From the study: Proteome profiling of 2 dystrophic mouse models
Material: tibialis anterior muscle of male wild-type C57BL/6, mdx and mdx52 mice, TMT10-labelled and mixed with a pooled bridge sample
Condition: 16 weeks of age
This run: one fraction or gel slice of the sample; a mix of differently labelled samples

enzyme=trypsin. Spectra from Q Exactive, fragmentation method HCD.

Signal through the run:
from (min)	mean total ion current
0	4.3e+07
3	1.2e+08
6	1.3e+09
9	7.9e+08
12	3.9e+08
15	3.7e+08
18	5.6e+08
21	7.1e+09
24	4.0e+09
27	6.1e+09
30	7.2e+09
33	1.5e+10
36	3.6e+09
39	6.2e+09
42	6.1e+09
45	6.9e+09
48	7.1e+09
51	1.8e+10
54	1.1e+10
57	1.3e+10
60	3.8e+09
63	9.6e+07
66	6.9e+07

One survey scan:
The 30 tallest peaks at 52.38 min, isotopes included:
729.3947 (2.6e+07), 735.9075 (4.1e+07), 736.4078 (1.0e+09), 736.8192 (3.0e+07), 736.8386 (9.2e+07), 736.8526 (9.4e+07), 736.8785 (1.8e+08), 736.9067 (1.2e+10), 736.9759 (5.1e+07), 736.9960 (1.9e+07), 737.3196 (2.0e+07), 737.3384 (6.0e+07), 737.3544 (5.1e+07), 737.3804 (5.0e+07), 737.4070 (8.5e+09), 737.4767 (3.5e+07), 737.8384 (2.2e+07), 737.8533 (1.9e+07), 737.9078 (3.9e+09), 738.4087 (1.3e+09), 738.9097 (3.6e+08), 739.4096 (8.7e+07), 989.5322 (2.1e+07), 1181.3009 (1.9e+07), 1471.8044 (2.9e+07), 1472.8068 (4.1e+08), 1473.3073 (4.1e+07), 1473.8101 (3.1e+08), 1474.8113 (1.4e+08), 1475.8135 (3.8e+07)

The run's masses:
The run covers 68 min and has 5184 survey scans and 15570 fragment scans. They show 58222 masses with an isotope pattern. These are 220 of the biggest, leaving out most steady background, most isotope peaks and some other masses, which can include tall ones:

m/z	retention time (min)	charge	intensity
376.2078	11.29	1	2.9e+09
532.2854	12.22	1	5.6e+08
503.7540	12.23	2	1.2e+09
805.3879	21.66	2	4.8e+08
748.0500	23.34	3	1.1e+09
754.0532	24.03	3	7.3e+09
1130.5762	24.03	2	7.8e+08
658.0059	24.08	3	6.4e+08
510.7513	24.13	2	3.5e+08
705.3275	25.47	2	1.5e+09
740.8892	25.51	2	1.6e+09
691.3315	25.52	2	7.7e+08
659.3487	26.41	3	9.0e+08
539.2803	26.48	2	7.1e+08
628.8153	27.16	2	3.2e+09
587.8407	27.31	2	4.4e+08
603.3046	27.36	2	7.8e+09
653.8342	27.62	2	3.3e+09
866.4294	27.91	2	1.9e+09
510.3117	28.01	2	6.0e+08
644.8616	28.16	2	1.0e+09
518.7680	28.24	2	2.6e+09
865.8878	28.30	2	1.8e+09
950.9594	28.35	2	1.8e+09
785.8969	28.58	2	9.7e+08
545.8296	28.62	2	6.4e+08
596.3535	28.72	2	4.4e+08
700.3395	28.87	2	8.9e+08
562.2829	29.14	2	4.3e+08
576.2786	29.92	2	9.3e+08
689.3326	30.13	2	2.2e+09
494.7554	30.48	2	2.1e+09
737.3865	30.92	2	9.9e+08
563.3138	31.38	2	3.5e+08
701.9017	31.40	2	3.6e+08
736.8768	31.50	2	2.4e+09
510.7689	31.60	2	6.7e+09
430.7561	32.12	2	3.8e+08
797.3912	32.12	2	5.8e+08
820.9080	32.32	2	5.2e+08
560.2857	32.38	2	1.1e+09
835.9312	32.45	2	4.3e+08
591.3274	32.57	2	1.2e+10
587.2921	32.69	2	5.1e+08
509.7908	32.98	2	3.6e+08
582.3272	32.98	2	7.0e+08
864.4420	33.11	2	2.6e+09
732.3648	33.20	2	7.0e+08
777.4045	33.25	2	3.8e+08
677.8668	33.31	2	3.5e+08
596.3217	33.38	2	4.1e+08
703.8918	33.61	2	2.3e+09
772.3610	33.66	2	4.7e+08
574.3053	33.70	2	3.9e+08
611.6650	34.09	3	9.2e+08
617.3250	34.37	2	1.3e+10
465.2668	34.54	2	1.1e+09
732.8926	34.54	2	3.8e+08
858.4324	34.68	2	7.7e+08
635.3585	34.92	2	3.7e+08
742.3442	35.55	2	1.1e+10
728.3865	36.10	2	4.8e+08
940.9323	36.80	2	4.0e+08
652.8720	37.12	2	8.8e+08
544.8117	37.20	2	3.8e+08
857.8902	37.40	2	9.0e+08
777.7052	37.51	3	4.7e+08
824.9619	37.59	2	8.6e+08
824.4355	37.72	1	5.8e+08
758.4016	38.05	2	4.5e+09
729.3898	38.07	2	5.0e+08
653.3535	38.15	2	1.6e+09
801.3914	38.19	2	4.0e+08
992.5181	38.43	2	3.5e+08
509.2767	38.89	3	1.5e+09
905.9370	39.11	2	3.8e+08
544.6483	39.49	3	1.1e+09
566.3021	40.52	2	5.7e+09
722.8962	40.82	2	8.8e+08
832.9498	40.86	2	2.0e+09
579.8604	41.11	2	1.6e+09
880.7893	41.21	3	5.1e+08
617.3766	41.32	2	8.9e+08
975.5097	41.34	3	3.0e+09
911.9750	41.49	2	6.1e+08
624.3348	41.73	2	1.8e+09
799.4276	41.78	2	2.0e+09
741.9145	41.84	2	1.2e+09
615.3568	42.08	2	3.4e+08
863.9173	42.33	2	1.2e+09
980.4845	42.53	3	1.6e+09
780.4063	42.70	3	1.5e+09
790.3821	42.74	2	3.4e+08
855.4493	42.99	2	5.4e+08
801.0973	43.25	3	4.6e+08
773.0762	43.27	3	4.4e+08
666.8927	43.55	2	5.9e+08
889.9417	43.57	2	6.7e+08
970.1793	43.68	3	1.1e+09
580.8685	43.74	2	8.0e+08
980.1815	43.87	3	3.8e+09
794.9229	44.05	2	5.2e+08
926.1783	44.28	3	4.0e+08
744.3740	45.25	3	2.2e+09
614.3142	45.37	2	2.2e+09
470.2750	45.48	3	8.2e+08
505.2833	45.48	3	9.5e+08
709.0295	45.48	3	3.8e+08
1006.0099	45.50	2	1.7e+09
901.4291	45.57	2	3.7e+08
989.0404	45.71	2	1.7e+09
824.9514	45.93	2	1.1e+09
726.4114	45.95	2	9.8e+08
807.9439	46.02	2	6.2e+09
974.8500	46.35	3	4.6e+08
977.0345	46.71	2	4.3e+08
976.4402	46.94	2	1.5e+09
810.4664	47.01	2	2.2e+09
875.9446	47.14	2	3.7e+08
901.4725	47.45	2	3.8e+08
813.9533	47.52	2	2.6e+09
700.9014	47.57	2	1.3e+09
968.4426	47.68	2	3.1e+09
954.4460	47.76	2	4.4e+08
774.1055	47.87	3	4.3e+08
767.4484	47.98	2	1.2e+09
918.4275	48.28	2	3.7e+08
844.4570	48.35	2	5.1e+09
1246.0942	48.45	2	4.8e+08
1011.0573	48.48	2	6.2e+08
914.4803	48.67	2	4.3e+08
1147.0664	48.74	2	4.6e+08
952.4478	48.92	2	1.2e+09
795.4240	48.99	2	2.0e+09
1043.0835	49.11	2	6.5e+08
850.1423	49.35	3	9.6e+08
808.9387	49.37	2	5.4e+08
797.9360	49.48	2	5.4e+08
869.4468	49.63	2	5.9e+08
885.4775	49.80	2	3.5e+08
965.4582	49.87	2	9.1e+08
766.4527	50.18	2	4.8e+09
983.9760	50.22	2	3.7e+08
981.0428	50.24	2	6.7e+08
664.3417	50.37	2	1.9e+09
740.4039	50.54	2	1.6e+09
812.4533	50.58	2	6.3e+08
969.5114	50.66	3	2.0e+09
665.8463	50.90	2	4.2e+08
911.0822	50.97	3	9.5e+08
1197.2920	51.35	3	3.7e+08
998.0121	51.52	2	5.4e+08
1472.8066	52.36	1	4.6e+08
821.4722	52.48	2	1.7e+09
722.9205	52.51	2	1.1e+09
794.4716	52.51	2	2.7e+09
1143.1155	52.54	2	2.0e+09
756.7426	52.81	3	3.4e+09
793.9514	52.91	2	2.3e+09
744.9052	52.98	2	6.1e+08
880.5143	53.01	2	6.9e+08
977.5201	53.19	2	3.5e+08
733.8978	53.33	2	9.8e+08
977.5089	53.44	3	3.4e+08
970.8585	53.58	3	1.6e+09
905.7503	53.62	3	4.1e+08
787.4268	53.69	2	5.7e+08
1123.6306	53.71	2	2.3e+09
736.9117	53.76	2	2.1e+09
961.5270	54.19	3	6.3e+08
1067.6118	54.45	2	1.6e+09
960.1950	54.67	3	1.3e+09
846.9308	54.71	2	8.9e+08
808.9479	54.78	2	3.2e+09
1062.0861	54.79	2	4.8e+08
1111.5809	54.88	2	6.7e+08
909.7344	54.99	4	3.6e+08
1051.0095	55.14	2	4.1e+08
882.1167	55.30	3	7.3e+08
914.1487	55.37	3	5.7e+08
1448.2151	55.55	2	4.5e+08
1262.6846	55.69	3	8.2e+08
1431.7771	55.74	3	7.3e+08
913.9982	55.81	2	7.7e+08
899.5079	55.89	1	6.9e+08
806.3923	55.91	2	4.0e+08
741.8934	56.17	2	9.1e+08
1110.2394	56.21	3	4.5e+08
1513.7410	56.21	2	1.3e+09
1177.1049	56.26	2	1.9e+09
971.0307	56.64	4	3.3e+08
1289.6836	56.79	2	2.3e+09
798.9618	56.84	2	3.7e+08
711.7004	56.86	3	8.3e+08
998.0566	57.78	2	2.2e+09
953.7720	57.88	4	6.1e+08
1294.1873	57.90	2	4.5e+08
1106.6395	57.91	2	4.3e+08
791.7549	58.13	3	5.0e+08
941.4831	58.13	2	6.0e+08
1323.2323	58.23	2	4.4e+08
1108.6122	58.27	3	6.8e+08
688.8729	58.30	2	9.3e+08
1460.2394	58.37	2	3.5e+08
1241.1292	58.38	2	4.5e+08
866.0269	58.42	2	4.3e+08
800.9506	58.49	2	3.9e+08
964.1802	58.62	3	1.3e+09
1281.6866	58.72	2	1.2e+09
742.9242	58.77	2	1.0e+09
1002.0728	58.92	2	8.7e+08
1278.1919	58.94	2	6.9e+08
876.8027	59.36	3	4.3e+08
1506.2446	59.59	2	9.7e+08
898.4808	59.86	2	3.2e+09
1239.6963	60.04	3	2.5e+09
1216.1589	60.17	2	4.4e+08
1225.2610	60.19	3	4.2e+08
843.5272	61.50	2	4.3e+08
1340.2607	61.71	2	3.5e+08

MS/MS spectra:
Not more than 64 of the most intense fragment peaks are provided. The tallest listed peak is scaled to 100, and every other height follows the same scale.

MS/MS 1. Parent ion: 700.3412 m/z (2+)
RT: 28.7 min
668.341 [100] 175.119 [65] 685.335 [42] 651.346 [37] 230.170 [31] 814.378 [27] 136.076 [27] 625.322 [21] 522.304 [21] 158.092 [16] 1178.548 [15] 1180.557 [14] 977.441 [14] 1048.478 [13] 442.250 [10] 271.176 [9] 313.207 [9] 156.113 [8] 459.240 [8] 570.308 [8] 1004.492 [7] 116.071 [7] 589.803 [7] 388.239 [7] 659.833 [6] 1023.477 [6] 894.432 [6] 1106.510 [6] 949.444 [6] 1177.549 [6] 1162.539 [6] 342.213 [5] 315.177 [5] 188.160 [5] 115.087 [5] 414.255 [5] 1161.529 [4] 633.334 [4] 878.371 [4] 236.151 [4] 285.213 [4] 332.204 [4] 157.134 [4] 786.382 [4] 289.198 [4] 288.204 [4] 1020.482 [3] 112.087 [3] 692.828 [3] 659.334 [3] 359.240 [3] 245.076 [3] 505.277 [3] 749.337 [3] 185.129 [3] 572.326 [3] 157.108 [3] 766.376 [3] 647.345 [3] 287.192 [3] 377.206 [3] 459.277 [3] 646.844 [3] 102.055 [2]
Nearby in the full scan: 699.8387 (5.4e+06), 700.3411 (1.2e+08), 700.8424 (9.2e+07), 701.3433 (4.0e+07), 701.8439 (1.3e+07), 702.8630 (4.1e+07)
Sequence: (+229.16)-M(+15.99)EQDEYALR (0.99)
Source protein: Trifunctional enzyme subunit beta, mitochondrial (Hadhb, Q99JY0)
Annotation:
ion	m/z
imm E	102.055
imm R-NH3	112.087
imm Y	136.076
y1-H2O	157.108
y1-NH3	158.092
y1	175.119
cleaved tag	230.170
y2-NH3	271.176
y2	288.204
y3-NH3	342.213
y3	359.240
b1	377.206
b2-CH4SO	442.250
y4-NH3	505.277
y4	522.304
b3-CH4SO	570.308
y5-H2O	633.334
y5	651.346
prec-CH4SO++	668.341
b4-CH4SO	685.335
b4	749.337
y6	766.376
b5-CH4SO	814.378
b5	878.371
y7	894.432
b6-CH4SO	977.441
y8	1023.477
b7-CH4SO	1048.478

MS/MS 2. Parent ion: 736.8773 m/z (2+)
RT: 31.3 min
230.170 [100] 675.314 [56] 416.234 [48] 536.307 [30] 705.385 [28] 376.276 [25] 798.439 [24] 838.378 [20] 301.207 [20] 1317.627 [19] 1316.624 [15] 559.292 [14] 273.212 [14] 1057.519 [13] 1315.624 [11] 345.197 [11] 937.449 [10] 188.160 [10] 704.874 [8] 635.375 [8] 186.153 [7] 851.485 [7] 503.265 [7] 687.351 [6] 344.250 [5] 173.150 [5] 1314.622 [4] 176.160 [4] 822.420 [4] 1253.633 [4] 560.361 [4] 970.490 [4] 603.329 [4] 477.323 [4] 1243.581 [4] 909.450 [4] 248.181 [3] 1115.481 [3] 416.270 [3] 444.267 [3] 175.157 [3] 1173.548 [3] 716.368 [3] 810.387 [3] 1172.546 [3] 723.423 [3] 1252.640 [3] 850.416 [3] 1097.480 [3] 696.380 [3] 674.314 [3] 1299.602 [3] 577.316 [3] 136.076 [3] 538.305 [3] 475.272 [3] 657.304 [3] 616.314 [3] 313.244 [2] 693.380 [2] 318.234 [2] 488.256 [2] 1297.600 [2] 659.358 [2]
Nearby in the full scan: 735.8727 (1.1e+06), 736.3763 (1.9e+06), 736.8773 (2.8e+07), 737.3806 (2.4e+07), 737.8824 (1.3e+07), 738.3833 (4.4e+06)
Sequence: (+229.16)-ADSGDYVC(+57.02)K(+229.16) (0.99)
Source protein: Titin (Ttn, A2ASS6)
Annotation:
ion	m/z
imm Y	136.076
cleaved tag	230.170
a1	273.212
b1	301.207
y1	376.276
b2	416.234
a3	475.272
b3	503.265
y2	536.307
y3	635.375
b5-H2O	657.304
b5	675.314
y4	798.439
a6	810.387
b6	838.378
a7	909.450
b7	937.449
y6	970.490
y7	1057.519
b8	1097.480
y8	1172.546
y8 13C	1173.548
Probably co-isolated: (+229.16)-DVDGAYM(+15.99)TK(+229.16) (2+), giving b2 444.267, y2 477.323, b3 559.292, b4 616.314, b5 687.351, b6 850.416

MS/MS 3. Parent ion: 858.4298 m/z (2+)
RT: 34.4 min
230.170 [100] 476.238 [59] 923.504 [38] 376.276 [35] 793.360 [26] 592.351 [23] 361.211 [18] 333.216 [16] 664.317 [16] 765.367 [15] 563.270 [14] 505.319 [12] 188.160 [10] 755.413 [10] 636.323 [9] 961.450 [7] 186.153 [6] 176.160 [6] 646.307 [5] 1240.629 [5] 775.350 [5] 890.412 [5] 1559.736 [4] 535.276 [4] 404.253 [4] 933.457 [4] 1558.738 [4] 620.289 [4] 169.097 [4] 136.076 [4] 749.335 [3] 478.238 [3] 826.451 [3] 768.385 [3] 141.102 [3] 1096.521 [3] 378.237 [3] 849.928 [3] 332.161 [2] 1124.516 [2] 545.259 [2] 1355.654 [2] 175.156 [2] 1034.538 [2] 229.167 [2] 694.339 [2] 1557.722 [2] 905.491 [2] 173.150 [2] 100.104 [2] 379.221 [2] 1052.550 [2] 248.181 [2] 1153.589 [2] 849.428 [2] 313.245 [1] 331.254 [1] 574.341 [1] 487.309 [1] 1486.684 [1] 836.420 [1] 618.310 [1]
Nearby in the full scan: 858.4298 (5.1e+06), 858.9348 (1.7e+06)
Sequence: (+229.16)-MDSTEPAYSEK(+229.16) (0.99)
Source protein: Elongation factor 1-alpha 2 (Eef1a2, P62631)
Annotation:
ion	m/z
imm Y	136.076
int(PA-CO)	141.102
int(PA)	169.097
cleaved tag	230.170
int(PAY)	332.161
a1	333.216
b1	361.211
y1	376.276
b2	476.238
y2-H2O	487.309
y2	505.319
a3	535.276
b3-H2O	545.259
b3	563.270
y3-H2O	574.341
y3	592.351
a4	636.323
b4-H2O	646.307
b4	664.317
y4	755.413
a5	765.367
b5-H2O	775.350
b5	793.360
y5	826.451
prec-H2O++	849.428
prec-H2O++ 13C	849.928
b6	890.412
y6-H2O	905.491
y6	923.504
a7	933.457
b7	961.450
y7-H2O	1034.538
y7	1052.550
a8	1096.521
b8	1124.516
y8	1153.589
y9	1240.629
y10	1355.654

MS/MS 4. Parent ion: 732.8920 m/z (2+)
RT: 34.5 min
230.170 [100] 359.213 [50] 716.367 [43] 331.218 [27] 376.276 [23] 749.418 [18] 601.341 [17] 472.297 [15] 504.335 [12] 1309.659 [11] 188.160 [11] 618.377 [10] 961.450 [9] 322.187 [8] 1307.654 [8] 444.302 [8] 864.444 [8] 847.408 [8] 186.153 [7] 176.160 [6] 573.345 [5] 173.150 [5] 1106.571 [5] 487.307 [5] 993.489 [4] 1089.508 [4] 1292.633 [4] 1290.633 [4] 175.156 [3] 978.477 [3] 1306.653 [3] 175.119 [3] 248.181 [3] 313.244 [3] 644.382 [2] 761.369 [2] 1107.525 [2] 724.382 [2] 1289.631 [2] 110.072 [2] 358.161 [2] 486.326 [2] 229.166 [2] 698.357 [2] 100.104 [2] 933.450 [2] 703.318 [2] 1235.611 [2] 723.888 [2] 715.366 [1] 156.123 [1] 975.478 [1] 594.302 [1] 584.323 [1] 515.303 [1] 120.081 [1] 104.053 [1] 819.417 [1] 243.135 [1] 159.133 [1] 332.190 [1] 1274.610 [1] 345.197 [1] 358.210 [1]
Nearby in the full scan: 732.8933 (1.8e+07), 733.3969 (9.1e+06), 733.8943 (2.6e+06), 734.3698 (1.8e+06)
Sequence: (+229.16)-ELEDMNQK(+229.16) (0.99)
Source protein: Troponin I, fast skeletal muscle (Tnni2, P13412)
Annotation:
ion	m/z
imm M	104.053
cleaved tag	230.170
int(LE)	243.135
a1	331.218
int(LED)	358.161
b1	359.213
y1	376.276
a2	444.302
b2	472.297
y2-H2O	486.326
y2-NH3	487.307
y2	504.335
a3	573.345
b3	601.341
y3	618.377
b4-H2O	698.357
b4	716.367
prec-H2O++	723.888
prec-NH3++	724.382
y4	749.418
a5	819.417
b5	847.408
y5	864.444
a6	933.450
b6	961.450
y6-H2O	975.478
y6	993.489
b7	1089.508
y7	1106.571

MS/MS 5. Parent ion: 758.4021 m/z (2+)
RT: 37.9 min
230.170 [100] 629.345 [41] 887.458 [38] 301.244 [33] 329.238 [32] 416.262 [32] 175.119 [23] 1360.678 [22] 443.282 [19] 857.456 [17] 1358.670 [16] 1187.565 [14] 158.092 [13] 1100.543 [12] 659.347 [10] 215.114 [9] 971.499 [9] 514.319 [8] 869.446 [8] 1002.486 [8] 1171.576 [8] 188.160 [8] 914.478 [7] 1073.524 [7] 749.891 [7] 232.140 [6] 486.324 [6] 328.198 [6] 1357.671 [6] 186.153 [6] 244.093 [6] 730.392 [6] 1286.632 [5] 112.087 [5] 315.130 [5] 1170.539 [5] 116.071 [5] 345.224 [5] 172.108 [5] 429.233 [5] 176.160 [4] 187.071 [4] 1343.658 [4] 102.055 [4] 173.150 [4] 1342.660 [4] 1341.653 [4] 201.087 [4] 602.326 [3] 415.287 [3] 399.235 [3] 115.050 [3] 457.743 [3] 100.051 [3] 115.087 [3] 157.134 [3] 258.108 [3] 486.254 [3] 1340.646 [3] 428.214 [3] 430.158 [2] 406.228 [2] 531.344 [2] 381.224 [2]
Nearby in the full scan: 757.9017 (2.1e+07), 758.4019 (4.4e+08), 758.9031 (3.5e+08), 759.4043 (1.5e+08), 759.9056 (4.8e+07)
Sequence: (+229.16)-VNADEVGGEALGR (0.99)
Source protein: a variant or close relative of Hemoglobin subunit beta-1 (Hbb-b1, P02088)
Annotation:
ion	m/z
imm E	102.055
imm R-NH3	112.087
int(GG)	115.050
y1-NH3	158.092
y1	175.119
int(AD)	187.071
int(EA)	201.087
y2-NH3	215.114
cleaved tag	230.170
y2	232.140
int(GGE)	244.093
int(GEA)	258.108
a1	301.244
int(GGEA)	315.130
y3-NH3	328.198
b1	329.238
y3	345.224
y4-NH3	399.235
a2	415.287
y4	416.262
int(NADE)	430.158
b2	443.282
a3	486.324
b3	514.319
y6	602.326
b4	629.345
y7	659.347
prec-NH3++	749.891
b6	857.456
y9-H2O	869.446
y9	887.458
b7	914.478
b8	971.499
y10	1002.486
y11	1073.524
b9	1100.543
y12-NH3	1170.539
b10	1171.576
y12	1187.565

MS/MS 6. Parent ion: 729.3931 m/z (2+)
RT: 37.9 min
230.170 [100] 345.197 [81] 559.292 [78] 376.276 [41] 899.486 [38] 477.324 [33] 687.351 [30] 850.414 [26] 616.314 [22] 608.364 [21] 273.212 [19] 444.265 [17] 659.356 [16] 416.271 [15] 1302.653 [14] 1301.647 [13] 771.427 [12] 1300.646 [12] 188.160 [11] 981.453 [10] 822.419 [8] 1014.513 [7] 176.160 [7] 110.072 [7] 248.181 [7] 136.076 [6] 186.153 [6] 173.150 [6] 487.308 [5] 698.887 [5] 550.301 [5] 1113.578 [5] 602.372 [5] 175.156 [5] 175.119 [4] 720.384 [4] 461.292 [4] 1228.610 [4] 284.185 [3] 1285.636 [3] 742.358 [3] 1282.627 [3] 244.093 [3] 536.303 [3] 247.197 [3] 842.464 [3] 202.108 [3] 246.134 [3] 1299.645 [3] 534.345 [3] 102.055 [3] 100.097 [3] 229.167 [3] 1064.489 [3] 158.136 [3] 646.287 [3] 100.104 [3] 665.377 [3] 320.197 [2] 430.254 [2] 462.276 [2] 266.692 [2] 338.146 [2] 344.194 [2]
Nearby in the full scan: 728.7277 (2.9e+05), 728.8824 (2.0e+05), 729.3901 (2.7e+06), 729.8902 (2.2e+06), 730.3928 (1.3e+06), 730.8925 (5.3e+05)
Sequence: (+229.16)-DVDGAYMTK(+229.16) (0.99)
Source protein: Keratin, type II cytoskeletal 1 (KRT1, P04264, Homo sapiens) (or a close relative), a common contaminant
Annotation:
ion	m/z
imm Y	136.076
cleaved tag	230.170
int(DGA)	244.093
b1	345.197
y1	376.276
a2	416.271
b2	444.265
y2	477.324
b3	559.292
y3	608.364
b4	616.314
a5	659.356
b5	687.351
prec-H2O++	720.384
y4	771.427
a6	822.419
y5	842.464
b6	850.414
y6	899.486
b7	981.453
y7	1014.513
b8-H2O	1064.489
y8	1113.578

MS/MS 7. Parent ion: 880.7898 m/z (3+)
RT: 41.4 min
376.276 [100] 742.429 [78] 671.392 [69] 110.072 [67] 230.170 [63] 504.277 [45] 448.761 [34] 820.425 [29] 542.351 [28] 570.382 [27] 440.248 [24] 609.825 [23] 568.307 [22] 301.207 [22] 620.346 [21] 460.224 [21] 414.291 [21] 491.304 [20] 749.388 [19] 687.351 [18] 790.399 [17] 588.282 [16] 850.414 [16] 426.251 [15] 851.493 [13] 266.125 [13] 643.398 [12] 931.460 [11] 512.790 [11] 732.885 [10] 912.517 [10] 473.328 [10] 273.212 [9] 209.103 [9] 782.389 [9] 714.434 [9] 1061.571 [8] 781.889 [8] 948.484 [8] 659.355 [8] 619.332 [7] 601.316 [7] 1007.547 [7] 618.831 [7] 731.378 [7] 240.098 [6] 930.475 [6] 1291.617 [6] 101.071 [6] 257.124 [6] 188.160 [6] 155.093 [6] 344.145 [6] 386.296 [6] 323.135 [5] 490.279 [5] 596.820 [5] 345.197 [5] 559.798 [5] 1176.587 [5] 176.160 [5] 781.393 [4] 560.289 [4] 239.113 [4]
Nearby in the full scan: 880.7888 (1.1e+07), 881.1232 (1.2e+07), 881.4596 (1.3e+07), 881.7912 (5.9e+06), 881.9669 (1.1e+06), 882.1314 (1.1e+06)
Sequence: (+229.16)-ALQEAHQQTLDDLQAEEDK(+229.16) (0.99)
Source protein: Myosin-4 (Myh4, Q5SX39) (or a close relative)
Annotation:
ion	m/z
imm Q	101.071
imm H	110.072
int(AH)	209.103
cleaved tag	230.170
int(QQ)	257.124
int(HQ)	266.125
a1	273.212
b1	301.207
int(LDD)	344.145
y1	376.276
a2	386.296
b2	414.291
b6++	440.248
y2	491.304
b7++	504.277
b3	542.351
b8-NH3++	559.798
b8++	568.307
b9-H2O++	609.825
b9++	618.831
b9++ 13C	619.332
y3	620.346
a4	643.398
b4	671.392
a5	714.434
y4-H2O	731.378
b11++	732.885
b5	742.429
y4	749.388
b12-H2O++	781.393
b12-NH3++	781.889
b12-NH3++ 13C	782.389
b12++	790.399
y5	820.425
y6-H2O	930.475
y6-NH3	931.460
y6	948.484
b7	1007.547
y7	1061.571
y8	1176.587
y9	1291.617
Probably co-isolated: (+229.16)-DDQVYPMNPPK(+229.16) (2+), giving b2 460.224, y2 473.328, y3 570.382, b3 588.282, b4 687.351, b5 850.414, y6 912.517

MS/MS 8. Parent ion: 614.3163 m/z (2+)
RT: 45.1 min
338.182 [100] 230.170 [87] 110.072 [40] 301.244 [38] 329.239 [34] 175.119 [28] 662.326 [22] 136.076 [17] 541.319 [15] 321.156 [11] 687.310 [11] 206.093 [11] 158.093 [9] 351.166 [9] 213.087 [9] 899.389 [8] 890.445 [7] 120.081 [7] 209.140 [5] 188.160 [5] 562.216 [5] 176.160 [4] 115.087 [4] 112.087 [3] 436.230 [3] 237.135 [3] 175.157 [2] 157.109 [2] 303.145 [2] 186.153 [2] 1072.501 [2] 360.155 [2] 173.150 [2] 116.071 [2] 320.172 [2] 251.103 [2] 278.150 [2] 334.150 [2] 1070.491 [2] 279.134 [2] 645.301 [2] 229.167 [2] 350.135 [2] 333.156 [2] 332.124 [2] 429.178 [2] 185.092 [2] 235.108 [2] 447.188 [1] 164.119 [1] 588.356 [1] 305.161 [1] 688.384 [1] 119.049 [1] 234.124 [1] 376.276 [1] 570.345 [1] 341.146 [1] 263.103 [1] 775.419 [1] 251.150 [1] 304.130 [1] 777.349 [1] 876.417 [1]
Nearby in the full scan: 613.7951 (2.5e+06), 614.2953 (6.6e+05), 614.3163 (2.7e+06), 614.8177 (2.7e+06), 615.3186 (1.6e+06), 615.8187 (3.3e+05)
Sequence: (+229.16)-VPDFSDYR (0.99)
Source protein: Cytochrome b-c1 complex subunit Rieske, mitochondrial (Uqcrfs1, Q9CR68)
Annotation:
ion	m/z
imm R-NH3	112.087
imm F	120.081
imm Y	136.076
y1-H2O	157.109
y1-NH3	158.093
y1	175.119
int(PD-CO)	185.092
int(PD)	213.087
cleaved tag	230.170
int(FS)	235.108
int(DF)	263.103
a1	301.244
y2-H2O	320.172
y2-NH3	321.156
b1	329.239
int(DFS-H2O)	332.124
y2	338.182
int(DFS)	350.135
int(PDF)	360.155
int(PDFS)	447.188
b3	541.319
int(PDFSD)	562.216
y5	687.310
b4	688.384
b5	775.419
b6	890.445
y7	899.389

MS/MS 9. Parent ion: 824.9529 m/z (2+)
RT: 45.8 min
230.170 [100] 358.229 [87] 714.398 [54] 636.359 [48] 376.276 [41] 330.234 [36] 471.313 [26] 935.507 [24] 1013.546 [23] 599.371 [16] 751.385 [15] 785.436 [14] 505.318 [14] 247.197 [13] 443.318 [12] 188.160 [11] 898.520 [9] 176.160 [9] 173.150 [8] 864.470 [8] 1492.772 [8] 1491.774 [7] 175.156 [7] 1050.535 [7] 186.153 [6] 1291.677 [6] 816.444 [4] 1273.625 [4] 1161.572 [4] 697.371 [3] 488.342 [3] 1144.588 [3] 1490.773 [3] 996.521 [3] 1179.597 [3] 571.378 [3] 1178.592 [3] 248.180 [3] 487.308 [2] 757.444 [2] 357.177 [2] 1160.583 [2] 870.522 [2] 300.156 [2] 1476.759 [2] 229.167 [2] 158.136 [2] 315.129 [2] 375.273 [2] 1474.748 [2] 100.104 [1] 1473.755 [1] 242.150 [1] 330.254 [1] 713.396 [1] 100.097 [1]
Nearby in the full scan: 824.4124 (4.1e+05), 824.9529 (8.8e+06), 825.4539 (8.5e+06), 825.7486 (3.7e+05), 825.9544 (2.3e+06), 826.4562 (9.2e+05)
Sequence: (+229.16)-QIQDAIDMEK(+229.16) (0.99)
Source protein: ATP synthase peripheral stalk subunit b, mitochondrial (Atp5pb, Q9CQQ7)
Annotation:
ion	m/z
cleaved tag	230.170
int(IQ)	242.150
int(DAI)	300.156
int(QDA)	315.129
a1	330.234
int(IQD)	357.177
b1	358.229
y1	376.276
a2	443.318
b2	471.313
y2-H2O	487.308
y2	505.318
a3	571.378
b3	599.371
y3	636.359
b4-NH3	697.371
b4	714.398
y4	751.385
a5	757.444
b5	785.436
prec-NH3++	816.444
y5	864.470
a6	870.522
b6	898.520
y6	935.507
b7-NH3	996.521
b7	1013.546
y7	1050.535
b8	1144.588
y8-H2O	1160.583
y8-NH3	1161.572
y8	1178.592
y8 13C	1179.597
b9	1273.625
y9	1291.677

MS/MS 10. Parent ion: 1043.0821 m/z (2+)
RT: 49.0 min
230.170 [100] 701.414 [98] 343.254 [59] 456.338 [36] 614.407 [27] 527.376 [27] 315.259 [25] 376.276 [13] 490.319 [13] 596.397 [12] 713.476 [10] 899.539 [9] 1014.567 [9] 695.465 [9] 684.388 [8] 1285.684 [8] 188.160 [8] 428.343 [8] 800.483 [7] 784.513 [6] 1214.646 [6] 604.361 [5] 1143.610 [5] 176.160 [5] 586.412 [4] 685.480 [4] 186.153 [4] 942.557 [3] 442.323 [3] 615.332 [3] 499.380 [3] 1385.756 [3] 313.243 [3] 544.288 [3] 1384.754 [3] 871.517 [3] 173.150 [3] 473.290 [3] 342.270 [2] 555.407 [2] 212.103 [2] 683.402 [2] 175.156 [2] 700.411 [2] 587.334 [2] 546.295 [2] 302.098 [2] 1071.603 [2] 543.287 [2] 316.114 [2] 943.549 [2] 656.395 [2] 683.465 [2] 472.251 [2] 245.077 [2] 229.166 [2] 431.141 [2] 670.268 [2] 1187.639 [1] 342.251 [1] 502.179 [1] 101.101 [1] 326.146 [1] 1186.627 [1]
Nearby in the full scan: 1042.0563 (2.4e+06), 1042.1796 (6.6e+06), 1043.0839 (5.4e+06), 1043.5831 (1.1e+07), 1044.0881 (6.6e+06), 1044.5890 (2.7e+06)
Sequence: (+229.16)-LIASVADDEAAVPNNK(+229.16) (0.99)
Source protein: L-lactate dehydrogenase B chain (Ldhb, P16125)
Annotation:
ion	m/z
int(PN)	212.103
cleaved tag	230.170
int(DE)	245.077
int(ADD)	302.098
a1	315.259
int(DEA)	316.114
int(PNN)	326.146
b1	343.254
y1	376.276
a2	428.343
int(ADDE)	431.141
b2	456.338
y2-NH3	473.290
y2	490.319
a3	499.380
b3	527.376
a4	586.412
y3-NH3	587.334
b4-H2O	596.397
y3	604.361
b4	614.407
y4-H2O	683.402
y4-NH3	684.388
a5	685.480
b5-H2O	695.465
y4	701.414
b5	713.476
b6	784.513
y5	800.483
y6	871.517
b7	899.539
y7	942.557
b8	1014.567
y8	1071.603
b9	1143.610
y9	1186.627
y9 13C	1187.639
b10	1214.646
b11	1285.684
b12	1384.754
b12 13C	1385.756

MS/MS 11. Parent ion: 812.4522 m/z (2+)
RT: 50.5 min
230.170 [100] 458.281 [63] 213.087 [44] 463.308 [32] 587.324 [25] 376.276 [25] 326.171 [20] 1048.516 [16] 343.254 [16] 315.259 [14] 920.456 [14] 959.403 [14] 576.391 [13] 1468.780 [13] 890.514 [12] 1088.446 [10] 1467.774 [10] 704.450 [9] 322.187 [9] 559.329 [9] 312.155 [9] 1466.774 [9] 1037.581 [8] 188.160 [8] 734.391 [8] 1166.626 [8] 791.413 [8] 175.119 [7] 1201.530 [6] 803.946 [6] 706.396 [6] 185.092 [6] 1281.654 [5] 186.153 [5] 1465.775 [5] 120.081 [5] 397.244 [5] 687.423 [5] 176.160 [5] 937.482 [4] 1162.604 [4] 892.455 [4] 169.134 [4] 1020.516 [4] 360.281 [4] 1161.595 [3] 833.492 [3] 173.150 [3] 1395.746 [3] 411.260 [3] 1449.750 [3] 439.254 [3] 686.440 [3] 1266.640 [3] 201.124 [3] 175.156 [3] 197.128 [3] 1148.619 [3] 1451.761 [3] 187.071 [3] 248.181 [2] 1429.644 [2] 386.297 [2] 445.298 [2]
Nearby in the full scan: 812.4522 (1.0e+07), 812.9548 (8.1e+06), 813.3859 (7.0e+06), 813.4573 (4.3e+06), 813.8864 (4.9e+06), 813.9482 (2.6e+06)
Sequence: (+229.16)-LDEFGEQLSK(+229.16) (0.99)
Source protein: Sarcoplasmic/endoplasmic reticulum calcium ATPase 1 (Atp2a1, Q8R429) (or a close relative)
Annotation:
ion	m/z
imm F	120.081
int(GE)	187.071
int(LS)	201.124
cleaved tag	230.170
a1	315.259
b1	343.254
y1	376.276
y2-H2O	445.298
b2	458.281
y2	463.308
a3	559.329
y3	576.391
b3	587.324
y4-H2O	686.440
y4-NH3	687.423
y4	704.450
a4	706.396
b4	734.391
b5	791.413
prec-NH3++	803.946
y5	833.492
y6	890.514
a6	892.455
b6	920.456
a7	1020.516
y7	1037.581
b7	1048.516
y8-H2O	1148.619
b8	1161.595
b8 13C	1162.604
y8	1166.626
y9	1281.654

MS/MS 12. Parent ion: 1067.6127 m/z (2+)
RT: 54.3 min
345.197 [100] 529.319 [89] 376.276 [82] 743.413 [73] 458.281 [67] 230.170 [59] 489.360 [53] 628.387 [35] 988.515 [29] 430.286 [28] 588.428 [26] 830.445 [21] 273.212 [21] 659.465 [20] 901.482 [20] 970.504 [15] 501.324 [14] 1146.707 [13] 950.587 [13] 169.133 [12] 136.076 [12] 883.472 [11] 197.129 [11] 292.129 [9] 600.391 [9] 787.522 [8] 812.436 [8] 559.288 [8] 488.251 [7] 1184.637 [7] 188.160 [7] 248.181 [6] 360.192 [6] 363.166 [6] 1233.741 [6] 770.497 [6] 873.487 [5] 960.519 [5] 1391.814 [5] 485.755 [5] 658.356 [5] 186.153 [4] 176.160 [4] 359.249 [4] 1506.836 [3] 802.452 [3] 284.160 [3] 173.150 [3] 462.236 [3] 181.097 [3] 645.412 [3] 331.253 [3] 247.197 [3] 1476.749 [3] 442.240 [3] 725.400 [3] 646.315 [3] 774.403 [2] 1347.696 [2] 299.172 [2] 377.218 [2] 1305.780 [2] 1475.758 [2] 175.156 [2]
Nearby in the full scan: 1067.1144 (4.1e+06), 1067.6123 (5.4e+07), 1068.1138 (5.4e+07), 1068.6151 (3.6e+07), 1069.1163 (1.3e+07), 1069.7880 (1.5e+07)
Sequence: (+229.16)-DLAVDSASPVYQAVIK(+229.16) (0.99)
Source protein: LIM domain-binding protein 3 (Ldb3, Q9JKS4)
Annotation:
ion	m/z
imm Y	136.076
int(PV-CO)	169.133
int(PV)	197.129
cleaved tag	230.170
int(SPV)	284.160
int(YQ)	292.129
int(QAV)	299.172
b1	345.197
y1-NH3	359.249
int(PVY)	360.192
int(YQA)	363.166
y1	376.276
a2	430.286
b2	458.281
int(VYQA)	462.236
int(PVYQ)	488.251
y2	489.360
a3	501.324
b3	529.319
int(PVYQA)	559.288
y3	588.428
a4	600.391
b4	628.387
int(PVYQAV)	658.356
y4	659.465
b5-H2O	725.400
b5	743.413
y5-NH3	770.497
y5	787.522
a6	802.452
b6-H2O	812.436
b6	830.445
a7	873.487
b7-H2O	883.472
b7	901.482
y6	950.587
a8	960.519
b8-H2O	970.504
b8	988.515
y8	1146.707
b10	1184.637
y9	1233.741
b11	1347.696
y11	1391.814
b12	1475.758
b12 13C	1476.749
y12	1506.836

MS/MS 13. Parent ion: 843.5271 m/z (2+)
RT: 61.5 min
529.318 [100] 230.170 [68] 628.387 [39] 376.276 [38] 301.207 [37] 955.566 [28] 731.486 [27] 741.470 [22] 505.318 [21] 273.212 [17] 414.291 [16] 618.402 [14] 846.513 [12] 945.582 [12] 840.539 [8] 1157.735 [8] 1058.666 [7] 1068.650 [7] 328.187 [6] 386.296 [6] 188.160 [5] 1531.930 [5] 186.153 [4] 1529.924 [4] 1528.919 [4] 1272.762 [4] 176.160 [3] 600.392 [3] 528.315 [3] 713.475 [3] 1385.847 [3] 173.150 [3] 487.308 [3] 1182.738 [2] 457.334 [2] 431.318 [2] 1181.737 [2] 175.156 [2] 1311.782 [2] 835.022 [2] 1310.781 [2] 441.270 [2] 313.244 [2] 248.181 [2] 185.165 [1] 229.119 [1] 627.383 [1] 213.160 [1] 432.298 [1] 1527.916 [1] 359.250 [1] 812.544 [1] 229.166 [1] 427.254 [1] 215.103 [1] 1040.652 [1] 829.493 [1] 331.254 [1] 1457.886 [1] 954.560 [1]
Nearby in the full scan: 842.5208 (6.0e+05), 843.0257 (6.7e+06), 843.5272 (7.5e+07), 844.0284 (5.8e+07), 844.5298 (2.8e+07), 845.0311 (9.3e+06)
Sequence: (+229.16)-ALDVIVDLLEK(+229.16) (0.99)
Source protein: Secernin-3 (Scrn3, Q3TMH2)
Annotation:
ion	m/z
int(VI-CO)	185.165
int(VI)	213.160
int(DV)	215.103
int(LD)	229.119
cleaved tag	230.170
a1	273.212
b1	301.207
int(LDV)	328.187
y1-NH3	359.250
y1	376.276
a2	386.296
b2	414.291
int(DVIV)	427.254
int(LDVI)	441.270
y2-H2O	487.308
y2	505.318
b3	529.318
y3-H2O	600.392
y3	618.402
b4	628.387
y4-H2O	713.475
y4	731.486
b5	741.470
a6	812.544
y5-NH3	829.493
b6	840.539
y5	846.513
y6	945.582
b7	955.566
y7-H2O	1040.652
y7	1058.666
b8	1068.650
y8	1157.735
b9	1181.737
b9 13C	1182.738
y9	1272.762
b10	1310.781
b10 13C	1311.782
y10	1385.847

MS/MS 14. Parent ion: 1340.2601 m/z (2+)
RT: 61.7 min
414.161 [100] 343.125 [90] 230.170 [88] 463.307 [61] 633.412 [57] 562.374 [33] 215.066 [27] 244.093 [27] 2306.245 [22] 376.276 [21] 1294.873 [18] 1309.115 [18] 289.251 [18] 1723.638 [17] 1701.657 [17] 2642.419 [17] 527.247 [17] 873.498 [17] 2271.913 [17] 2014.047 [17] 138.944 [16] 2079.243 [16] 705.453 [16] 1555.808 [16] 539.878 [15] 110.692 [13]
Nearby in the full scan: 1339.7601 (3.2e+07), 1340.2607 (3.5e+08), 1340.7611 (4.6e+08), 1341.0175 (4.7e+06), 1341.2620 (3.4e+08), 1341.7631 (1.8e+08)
Sequence: (+42.01)-GDQALSFLK(+229.16)DFLAGGIAAAVSK(+229.16) (0.90)
Source protein: ADP/ATP translocase 1 (Slc25a4, P48962)
Annotation:
ion	m/z
b2	215.066
cleaved tag	230.170
int(DQ)	244.093
b3	343.125
y1	376.276
b4	414.161
y2	463.307
b5	527.247
y3	562.374
y4	633.412
int(SFLK(+229.16))	705.453

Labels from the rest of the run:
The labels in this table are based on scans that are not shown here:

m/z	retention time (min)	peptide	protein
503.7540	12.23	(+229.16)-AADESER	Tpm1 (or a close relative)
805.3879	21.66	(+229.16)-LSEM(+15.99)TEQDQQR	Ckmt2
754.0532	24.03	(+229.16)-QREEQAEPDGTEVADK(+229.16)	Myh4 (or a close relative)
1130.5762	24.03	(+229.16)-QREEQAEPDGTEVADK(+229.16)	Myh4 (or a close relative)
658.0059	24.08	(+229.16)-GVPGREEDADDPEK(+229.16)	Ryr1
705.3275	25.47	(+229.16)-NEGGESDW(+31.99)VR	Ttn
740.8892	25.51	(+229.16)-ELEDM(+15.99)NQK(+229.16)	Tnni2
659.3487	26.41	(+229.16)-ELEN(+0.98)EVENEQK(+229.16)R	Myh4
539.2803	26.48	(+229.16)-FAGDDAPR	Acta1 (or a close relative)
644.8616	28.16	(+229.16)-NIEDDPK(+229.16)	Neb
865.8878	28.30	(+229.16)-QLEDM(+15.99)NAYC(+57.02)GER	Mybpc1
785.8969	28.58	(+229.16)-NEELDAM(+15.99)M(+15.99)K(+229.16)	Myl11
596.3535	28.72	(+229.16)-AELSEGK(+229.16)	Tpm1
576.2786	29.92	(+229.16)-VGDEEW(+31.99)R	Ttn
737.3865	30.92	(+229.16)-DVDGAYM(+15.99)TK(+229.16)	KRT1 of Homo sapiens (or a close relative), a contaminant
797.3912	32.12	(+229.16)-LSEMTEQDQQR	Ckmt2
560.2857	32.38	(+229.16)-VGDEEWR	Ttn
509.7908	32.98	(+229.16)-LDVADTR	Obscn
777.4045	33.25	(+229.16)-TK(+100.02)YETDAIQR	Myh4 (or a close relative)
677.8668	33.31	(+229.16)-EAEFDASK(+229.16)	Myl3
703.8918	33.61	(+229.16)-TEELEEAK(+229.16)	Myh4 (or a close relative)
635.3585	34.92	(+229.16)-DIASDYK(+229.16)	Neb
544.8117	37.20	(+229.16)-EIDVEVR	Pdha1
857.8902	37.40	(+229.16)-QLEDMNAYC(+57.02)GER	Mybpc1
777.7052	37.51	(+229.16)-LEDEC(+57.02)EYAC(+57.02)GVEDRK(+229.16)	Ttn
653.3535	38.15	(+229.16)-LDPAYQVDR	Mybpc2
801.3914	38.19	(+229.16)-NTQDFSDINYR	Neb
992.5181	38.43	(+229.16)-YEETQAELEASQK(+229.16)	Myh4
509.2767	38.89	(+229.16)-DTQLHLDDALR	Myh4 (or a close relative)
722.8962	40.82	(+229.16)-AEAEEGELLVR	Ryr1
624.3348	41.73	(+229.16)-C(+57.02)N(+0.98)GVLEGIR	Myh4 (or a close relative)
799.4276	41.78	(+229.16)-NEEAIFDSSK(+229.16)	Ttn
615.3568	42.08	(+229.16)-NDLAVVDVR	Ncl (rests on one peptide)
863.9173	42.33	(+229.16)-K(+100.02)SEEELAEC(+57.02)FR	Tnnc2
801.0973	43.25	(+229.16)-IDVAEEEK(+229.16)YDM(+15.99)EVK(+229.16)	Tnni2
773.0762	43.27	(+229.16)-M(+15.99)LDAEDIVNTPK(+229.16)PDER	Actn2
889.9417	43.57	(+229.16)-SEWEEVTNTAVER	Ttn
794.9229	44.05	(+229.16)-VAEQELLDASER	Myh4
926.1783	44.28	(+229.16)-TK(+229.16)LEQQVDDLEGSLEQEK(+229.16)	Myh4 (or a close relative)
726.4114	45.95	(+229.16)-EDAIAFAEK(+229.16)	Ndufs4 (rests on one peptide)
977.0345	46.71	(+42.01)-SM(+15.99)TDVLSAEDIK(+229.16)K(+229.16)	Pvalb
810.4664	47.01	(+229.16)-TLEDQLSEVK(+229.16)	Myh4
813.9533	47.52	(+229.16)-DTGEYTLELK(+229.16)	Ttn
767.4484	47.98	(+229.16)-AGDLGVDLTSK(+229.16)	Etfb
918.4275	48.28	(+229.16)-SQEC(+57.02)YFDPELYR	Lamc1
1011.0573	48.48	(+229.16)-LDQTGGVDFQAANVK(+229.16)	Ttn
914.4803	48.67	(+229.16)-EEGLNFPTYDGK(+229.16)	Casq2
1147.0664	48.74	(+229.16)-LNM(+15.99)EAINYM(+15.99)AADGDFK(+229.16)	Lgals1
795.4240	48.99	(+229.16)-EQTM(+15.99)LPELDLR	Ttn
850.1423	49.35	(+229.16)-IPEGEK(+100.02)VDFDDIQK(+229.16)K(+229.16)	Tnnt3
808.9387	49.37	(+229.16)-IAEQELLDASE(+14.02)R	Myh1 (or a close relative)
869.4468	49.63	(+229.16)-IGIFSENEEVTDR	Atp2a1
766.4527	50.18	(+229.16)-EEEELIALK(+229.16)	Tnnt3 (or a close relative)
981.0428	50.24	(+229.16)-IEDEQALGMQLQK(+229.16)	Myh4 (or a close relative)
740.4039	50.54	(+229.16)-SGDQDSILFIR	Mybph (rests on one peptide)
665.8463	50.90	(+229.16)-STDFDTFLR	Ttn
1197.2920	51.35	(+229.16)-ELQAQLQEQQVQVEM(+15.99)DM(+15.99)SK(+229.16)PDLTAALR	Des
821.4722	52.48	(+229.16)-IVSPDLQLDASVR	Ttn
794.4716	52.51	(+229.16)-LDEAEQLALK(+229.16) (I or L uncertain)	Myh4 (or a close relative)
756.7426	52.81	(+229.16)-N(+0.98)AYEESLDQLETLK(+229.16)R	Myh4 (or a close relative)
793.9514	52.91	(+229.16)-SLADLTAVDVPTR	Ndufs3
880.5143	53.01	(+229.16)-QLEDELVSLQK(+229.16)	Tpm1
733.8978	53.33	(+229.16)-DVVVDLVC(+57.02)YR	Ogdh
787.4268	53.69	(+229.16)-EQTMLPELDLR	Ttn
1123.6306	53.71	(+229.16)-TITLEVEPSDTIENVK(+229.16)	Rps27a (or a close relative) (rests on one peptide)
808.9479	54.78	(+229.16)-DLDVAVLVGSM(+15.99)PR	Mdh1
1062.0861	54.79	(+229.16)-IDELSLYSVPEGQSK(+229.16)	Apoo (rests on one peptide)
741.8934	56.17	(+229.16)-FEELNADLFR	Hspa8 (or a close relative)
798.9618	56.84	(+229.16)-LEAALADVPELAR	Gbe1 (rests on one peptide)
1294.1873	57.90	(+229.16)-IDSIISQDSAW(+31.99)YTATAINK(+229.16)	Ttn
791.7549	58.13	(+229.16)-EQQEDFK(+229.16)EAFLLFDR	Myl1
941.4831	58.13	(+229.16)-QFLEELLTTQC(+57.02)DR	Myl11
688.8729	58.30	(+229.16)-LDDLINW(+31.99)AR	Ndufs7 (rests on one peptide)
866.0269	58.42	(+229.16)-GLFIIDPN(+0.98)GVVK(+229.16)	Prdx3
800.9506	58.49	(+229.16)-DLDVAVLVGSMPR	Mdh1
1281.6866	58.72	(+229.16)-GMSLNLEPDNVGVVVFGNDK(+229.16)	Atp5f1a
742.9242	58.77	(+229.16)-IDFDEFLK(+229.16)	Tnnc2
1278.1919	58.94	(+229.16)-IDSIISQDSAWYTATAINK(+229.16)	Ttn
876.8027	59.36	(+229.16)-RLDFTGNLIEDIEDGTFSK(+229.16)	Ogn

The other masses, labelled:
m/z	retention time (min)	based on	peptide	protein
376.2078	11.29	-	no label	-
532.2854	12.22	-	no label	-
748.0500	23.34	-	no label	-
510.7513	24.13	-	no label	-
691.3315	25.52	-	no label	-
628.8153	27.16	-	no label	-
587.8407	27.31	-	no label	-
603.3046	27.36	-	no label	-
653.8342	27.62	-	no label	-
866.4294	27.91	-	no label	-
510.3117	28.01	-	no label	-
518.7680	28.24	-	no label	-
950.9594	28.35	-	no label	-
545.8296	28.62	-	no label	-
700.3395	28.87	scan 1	(+229.16)-M(+15.99)EQDEYALR	Hadhb
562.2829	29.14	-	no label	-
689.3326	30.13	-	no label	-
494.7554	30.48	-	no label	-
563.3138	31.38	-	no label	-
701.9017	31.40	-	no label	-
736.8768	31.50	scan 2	(+229.16)-ADSGDYVC(+57.02)K(+229.16)	Ttn
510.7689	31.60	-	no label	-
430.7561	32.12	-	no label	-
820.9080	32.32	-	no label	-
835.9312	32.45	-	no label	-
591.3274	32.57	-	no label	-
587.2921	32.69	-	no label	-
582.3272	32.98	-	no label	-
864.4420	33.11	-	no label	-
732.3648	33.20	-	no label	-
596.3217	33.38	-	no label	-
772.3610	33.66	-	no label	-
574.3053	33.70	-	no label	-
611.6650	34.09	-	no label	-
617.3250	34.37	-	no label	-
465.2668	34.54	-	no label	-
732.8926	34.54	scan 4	(+229.16)-ELEDMNQK(+229.16)	Tnni2
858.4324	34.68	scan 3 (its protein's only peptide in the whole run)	(+229.16)-MDSTEPAYSEK(+229.16)	Eef1a2 (rests on one peptide)
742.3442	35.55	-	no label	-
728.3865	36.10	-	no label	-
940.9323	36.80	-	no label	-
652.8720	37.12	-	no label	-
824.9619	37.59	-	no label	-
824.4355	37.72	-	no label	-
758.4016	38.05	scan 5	(+229.16)-VNADEVGGEALGR	a variant or close relative of Hbb-b1
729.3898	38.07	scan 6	(+229.16)-DVDGAYMTK(+229.16)	KRT1 of Homo sapiens (or a close relative), a contaminant
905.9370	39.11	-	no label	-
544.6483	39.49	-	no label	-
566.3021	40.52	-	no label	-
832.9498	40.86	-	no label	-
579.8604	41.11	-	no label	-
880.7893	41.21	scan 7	(+229.16)-ALQEAHQQTLDDLQAEEDK(+229.16)	Myh4 (or a close relative)
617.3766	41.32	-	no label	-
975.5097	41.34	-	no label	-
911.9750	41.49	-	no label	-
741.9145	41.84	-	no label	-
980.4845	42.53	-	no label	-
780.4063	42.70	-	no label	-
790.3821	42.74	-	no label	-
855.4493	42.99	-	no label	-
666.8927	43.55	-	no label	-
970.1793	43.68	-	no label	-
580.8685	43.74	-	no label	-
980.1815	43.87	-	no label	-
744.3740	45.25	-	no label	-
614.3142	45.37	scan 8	(+229.16)-VPDFSDYR	Uqcrfs1
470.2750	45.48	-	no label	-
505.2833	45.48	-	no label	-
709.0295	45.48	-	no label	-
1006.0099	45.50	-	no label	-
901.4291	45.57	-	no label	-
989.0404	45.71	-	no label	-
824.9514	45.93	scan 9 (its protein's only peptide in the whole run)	(+229.16)-QIQDAIDMEK(+229.16)	Atp5pb (rests on one peptide)
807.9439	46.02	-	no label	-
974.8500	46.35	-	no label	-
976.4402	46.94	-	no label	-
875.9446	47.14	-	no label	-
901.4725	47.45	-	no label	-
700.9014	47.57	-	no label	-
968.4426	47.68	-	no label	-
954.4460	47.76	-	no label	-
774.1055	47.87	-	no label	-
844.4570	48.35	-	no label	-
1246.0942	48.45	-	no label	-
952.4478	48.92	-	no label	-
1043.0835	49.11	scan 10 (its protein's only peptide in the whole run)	(+229.16)-LIASVADDEAAVPNNK(+229.16)	Ldhb (rests on one peptide)
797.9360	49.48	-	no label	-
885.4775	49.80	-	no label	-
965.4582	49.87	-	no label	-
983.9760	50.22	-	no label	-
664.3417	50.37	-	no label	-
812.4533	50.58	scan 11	(+229.16)-LDEFGEQLSK(+229.16)	Atp2a1 (or a close relative)
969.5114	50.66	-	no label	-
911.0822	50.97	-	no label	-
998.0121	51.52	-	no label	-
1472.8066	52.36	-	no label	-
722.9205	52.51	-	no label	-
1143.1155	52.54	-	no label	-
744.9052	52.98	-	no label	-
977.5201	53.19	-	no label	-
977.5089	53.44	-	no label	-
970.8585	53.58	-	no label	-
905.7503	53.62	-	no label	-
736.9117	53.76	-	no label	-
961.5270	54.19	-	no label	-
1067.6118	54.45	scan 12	(+229.16)-DLAVDSASPVYQAVIK(+229.16)	Ldb3
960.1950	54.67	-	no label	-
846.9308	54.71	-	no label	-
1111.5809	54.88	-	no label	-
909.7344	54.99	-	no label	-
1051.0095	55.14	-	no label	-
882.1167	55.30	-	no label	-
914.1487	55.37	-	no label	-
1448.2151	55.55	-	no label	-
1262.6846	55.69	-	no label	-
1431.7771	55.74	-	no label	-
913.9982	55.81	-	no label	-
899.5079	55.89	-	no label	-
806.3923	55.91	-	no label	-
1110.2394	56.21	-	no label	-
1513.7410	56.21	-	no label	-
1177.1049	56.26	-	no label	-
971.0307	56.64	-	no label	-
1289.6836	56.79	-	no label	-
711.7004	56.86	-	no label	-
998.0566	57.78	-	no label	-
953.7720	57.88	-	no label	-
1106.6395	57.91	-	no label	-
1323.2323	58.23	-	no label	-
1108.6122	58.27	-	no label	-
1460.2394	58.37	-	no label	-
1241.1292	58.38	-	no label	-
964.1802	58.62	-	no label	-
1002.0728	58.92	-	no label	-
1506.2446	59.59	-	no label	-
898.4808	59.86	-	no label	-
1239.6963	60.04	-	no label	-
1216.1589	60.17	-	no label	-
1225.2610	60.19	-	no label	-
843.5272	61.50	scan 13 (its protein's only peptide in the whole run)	(+229.16)-ALDVIVDLLEK(+229.16)	Scrn3 (rests on one peptide)
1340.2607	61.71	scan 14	(+42.01)-GDQALSFLK(+229.16)DFLAGGIAAAVSK(+229.16)	Slc25a4

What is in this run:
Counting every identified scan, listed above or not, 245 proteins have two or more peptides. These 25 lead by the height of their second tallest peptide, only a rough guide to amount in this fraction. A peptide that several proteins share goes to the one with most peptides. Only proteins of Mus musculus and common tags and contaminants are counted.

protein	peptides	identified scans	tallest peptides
Actin, alpha skeletal muscle (Acta1, P68134)	18	78	1.2e+10 2.9e+09 2.5e+09
Myosin-4 (Myh4, Q5SX39)	82	200	3.4e+09 2.7e+09 2.3e+09
Titin (Ttn, A2ASS6)	165	225	2.6e+09 2.4e+09 2.0e+09
Troponin C, skeletal muscle (Tnnc2, P20801)	7	9	1.2e+09 1.0e+09 2.8e+07
Troponin T, fast skeletal muscle (Tnnt3, Q9QZ47)	6	17	4.8e+09 9.6e+08 2.6e+08
Tropomyosin alpha-1 chain (Tpm1, P58771)	18	31	1.2e+09 6.9e+08 4.4e+08
Ryanodine receptor 1 (Ryr1, E9PZQ0)	13	17	8.8e+08 6.7e+08 6.4e+08
Myosin regulatory light chain 11 (Myl11, P97457)	16	35	9.7e+08 6.0e+08 2.4e+08
Sarcoplasmic/endoplasmic reticulum calcium ATPase 1 (Atp2a1, Q8R429)	15	18	6.3e+08 5.9e+08 2.0e+08
Myosin-binding protein C, fast-type (Mybpc2, Q5XKE0)	12	18	1.6e+09 5.0e+08 1.6e+08
Troponin I, fast skeletal muscle (Tnni2, P13412)	3	7	1.6e+09 4.6e+08 2.1e+07
Nebulin (Neb, A0A571BF58)	42	53	1.0e+09 4.0e+08 3.7e+08
Creatine kinase M-type (Ckm, P07310)	10	17	5.0e+08 3.7e+08 2.5e+08
ADP/ATP translocase 1 (Slc25a4, P48962)	3	7	1.4e+09 3.5e+08 8.1e+06
Mimecan (Ogn, Q62000)	2	4	4.3e+08 2.8e+08
ATP synthase F(1) complex subunit alpha, mitochondrial (Atp5f1a, Q03265)	12	17	1.2e+09 2.3e+08 1.9e+08
Alpha-actinin-2 (Actn2, Q9JI91)	12	21	4.4e+08 2.0e+08 1.2e+08
Myosin-1 (Myh1, Q5SX40)	17	31	5.4e+08 1.6e+08 8.4e+07
Alpha-actinin-3 (Actn3, O88990)	13	19	2.4e+08 1.6e+08 8.2e+07
Myosin-binding protein C, slow-type (Mybpc1, Q6P6L5)	13	23	1.8e+09 1.4e+08 4.2e+07
Pyruvate dehydrogenase E1 component subunit alpha, somatic form, mitochondrial (Pdha1, P35486)	2	3	3.8e+08 1.4e+08
Beta-enolase (Eno3, P21550)	12	14	1.5e+08 1.3e+08 8.5e+07
Desmin (Des, P31001)	11	14	3.7e+08 1.3e+08 6.3e+07
Glycogen phosphorylase, muscle form (Pygm, Q9WUB3)	7	10	2.8e+08 1.3e+08 1.1e+07
Trifunctional enzyme subunit beta, mitochondrial (Hadhb, Q99JY0)	4	10	8.9e+08 1.3e+08 5.2e+07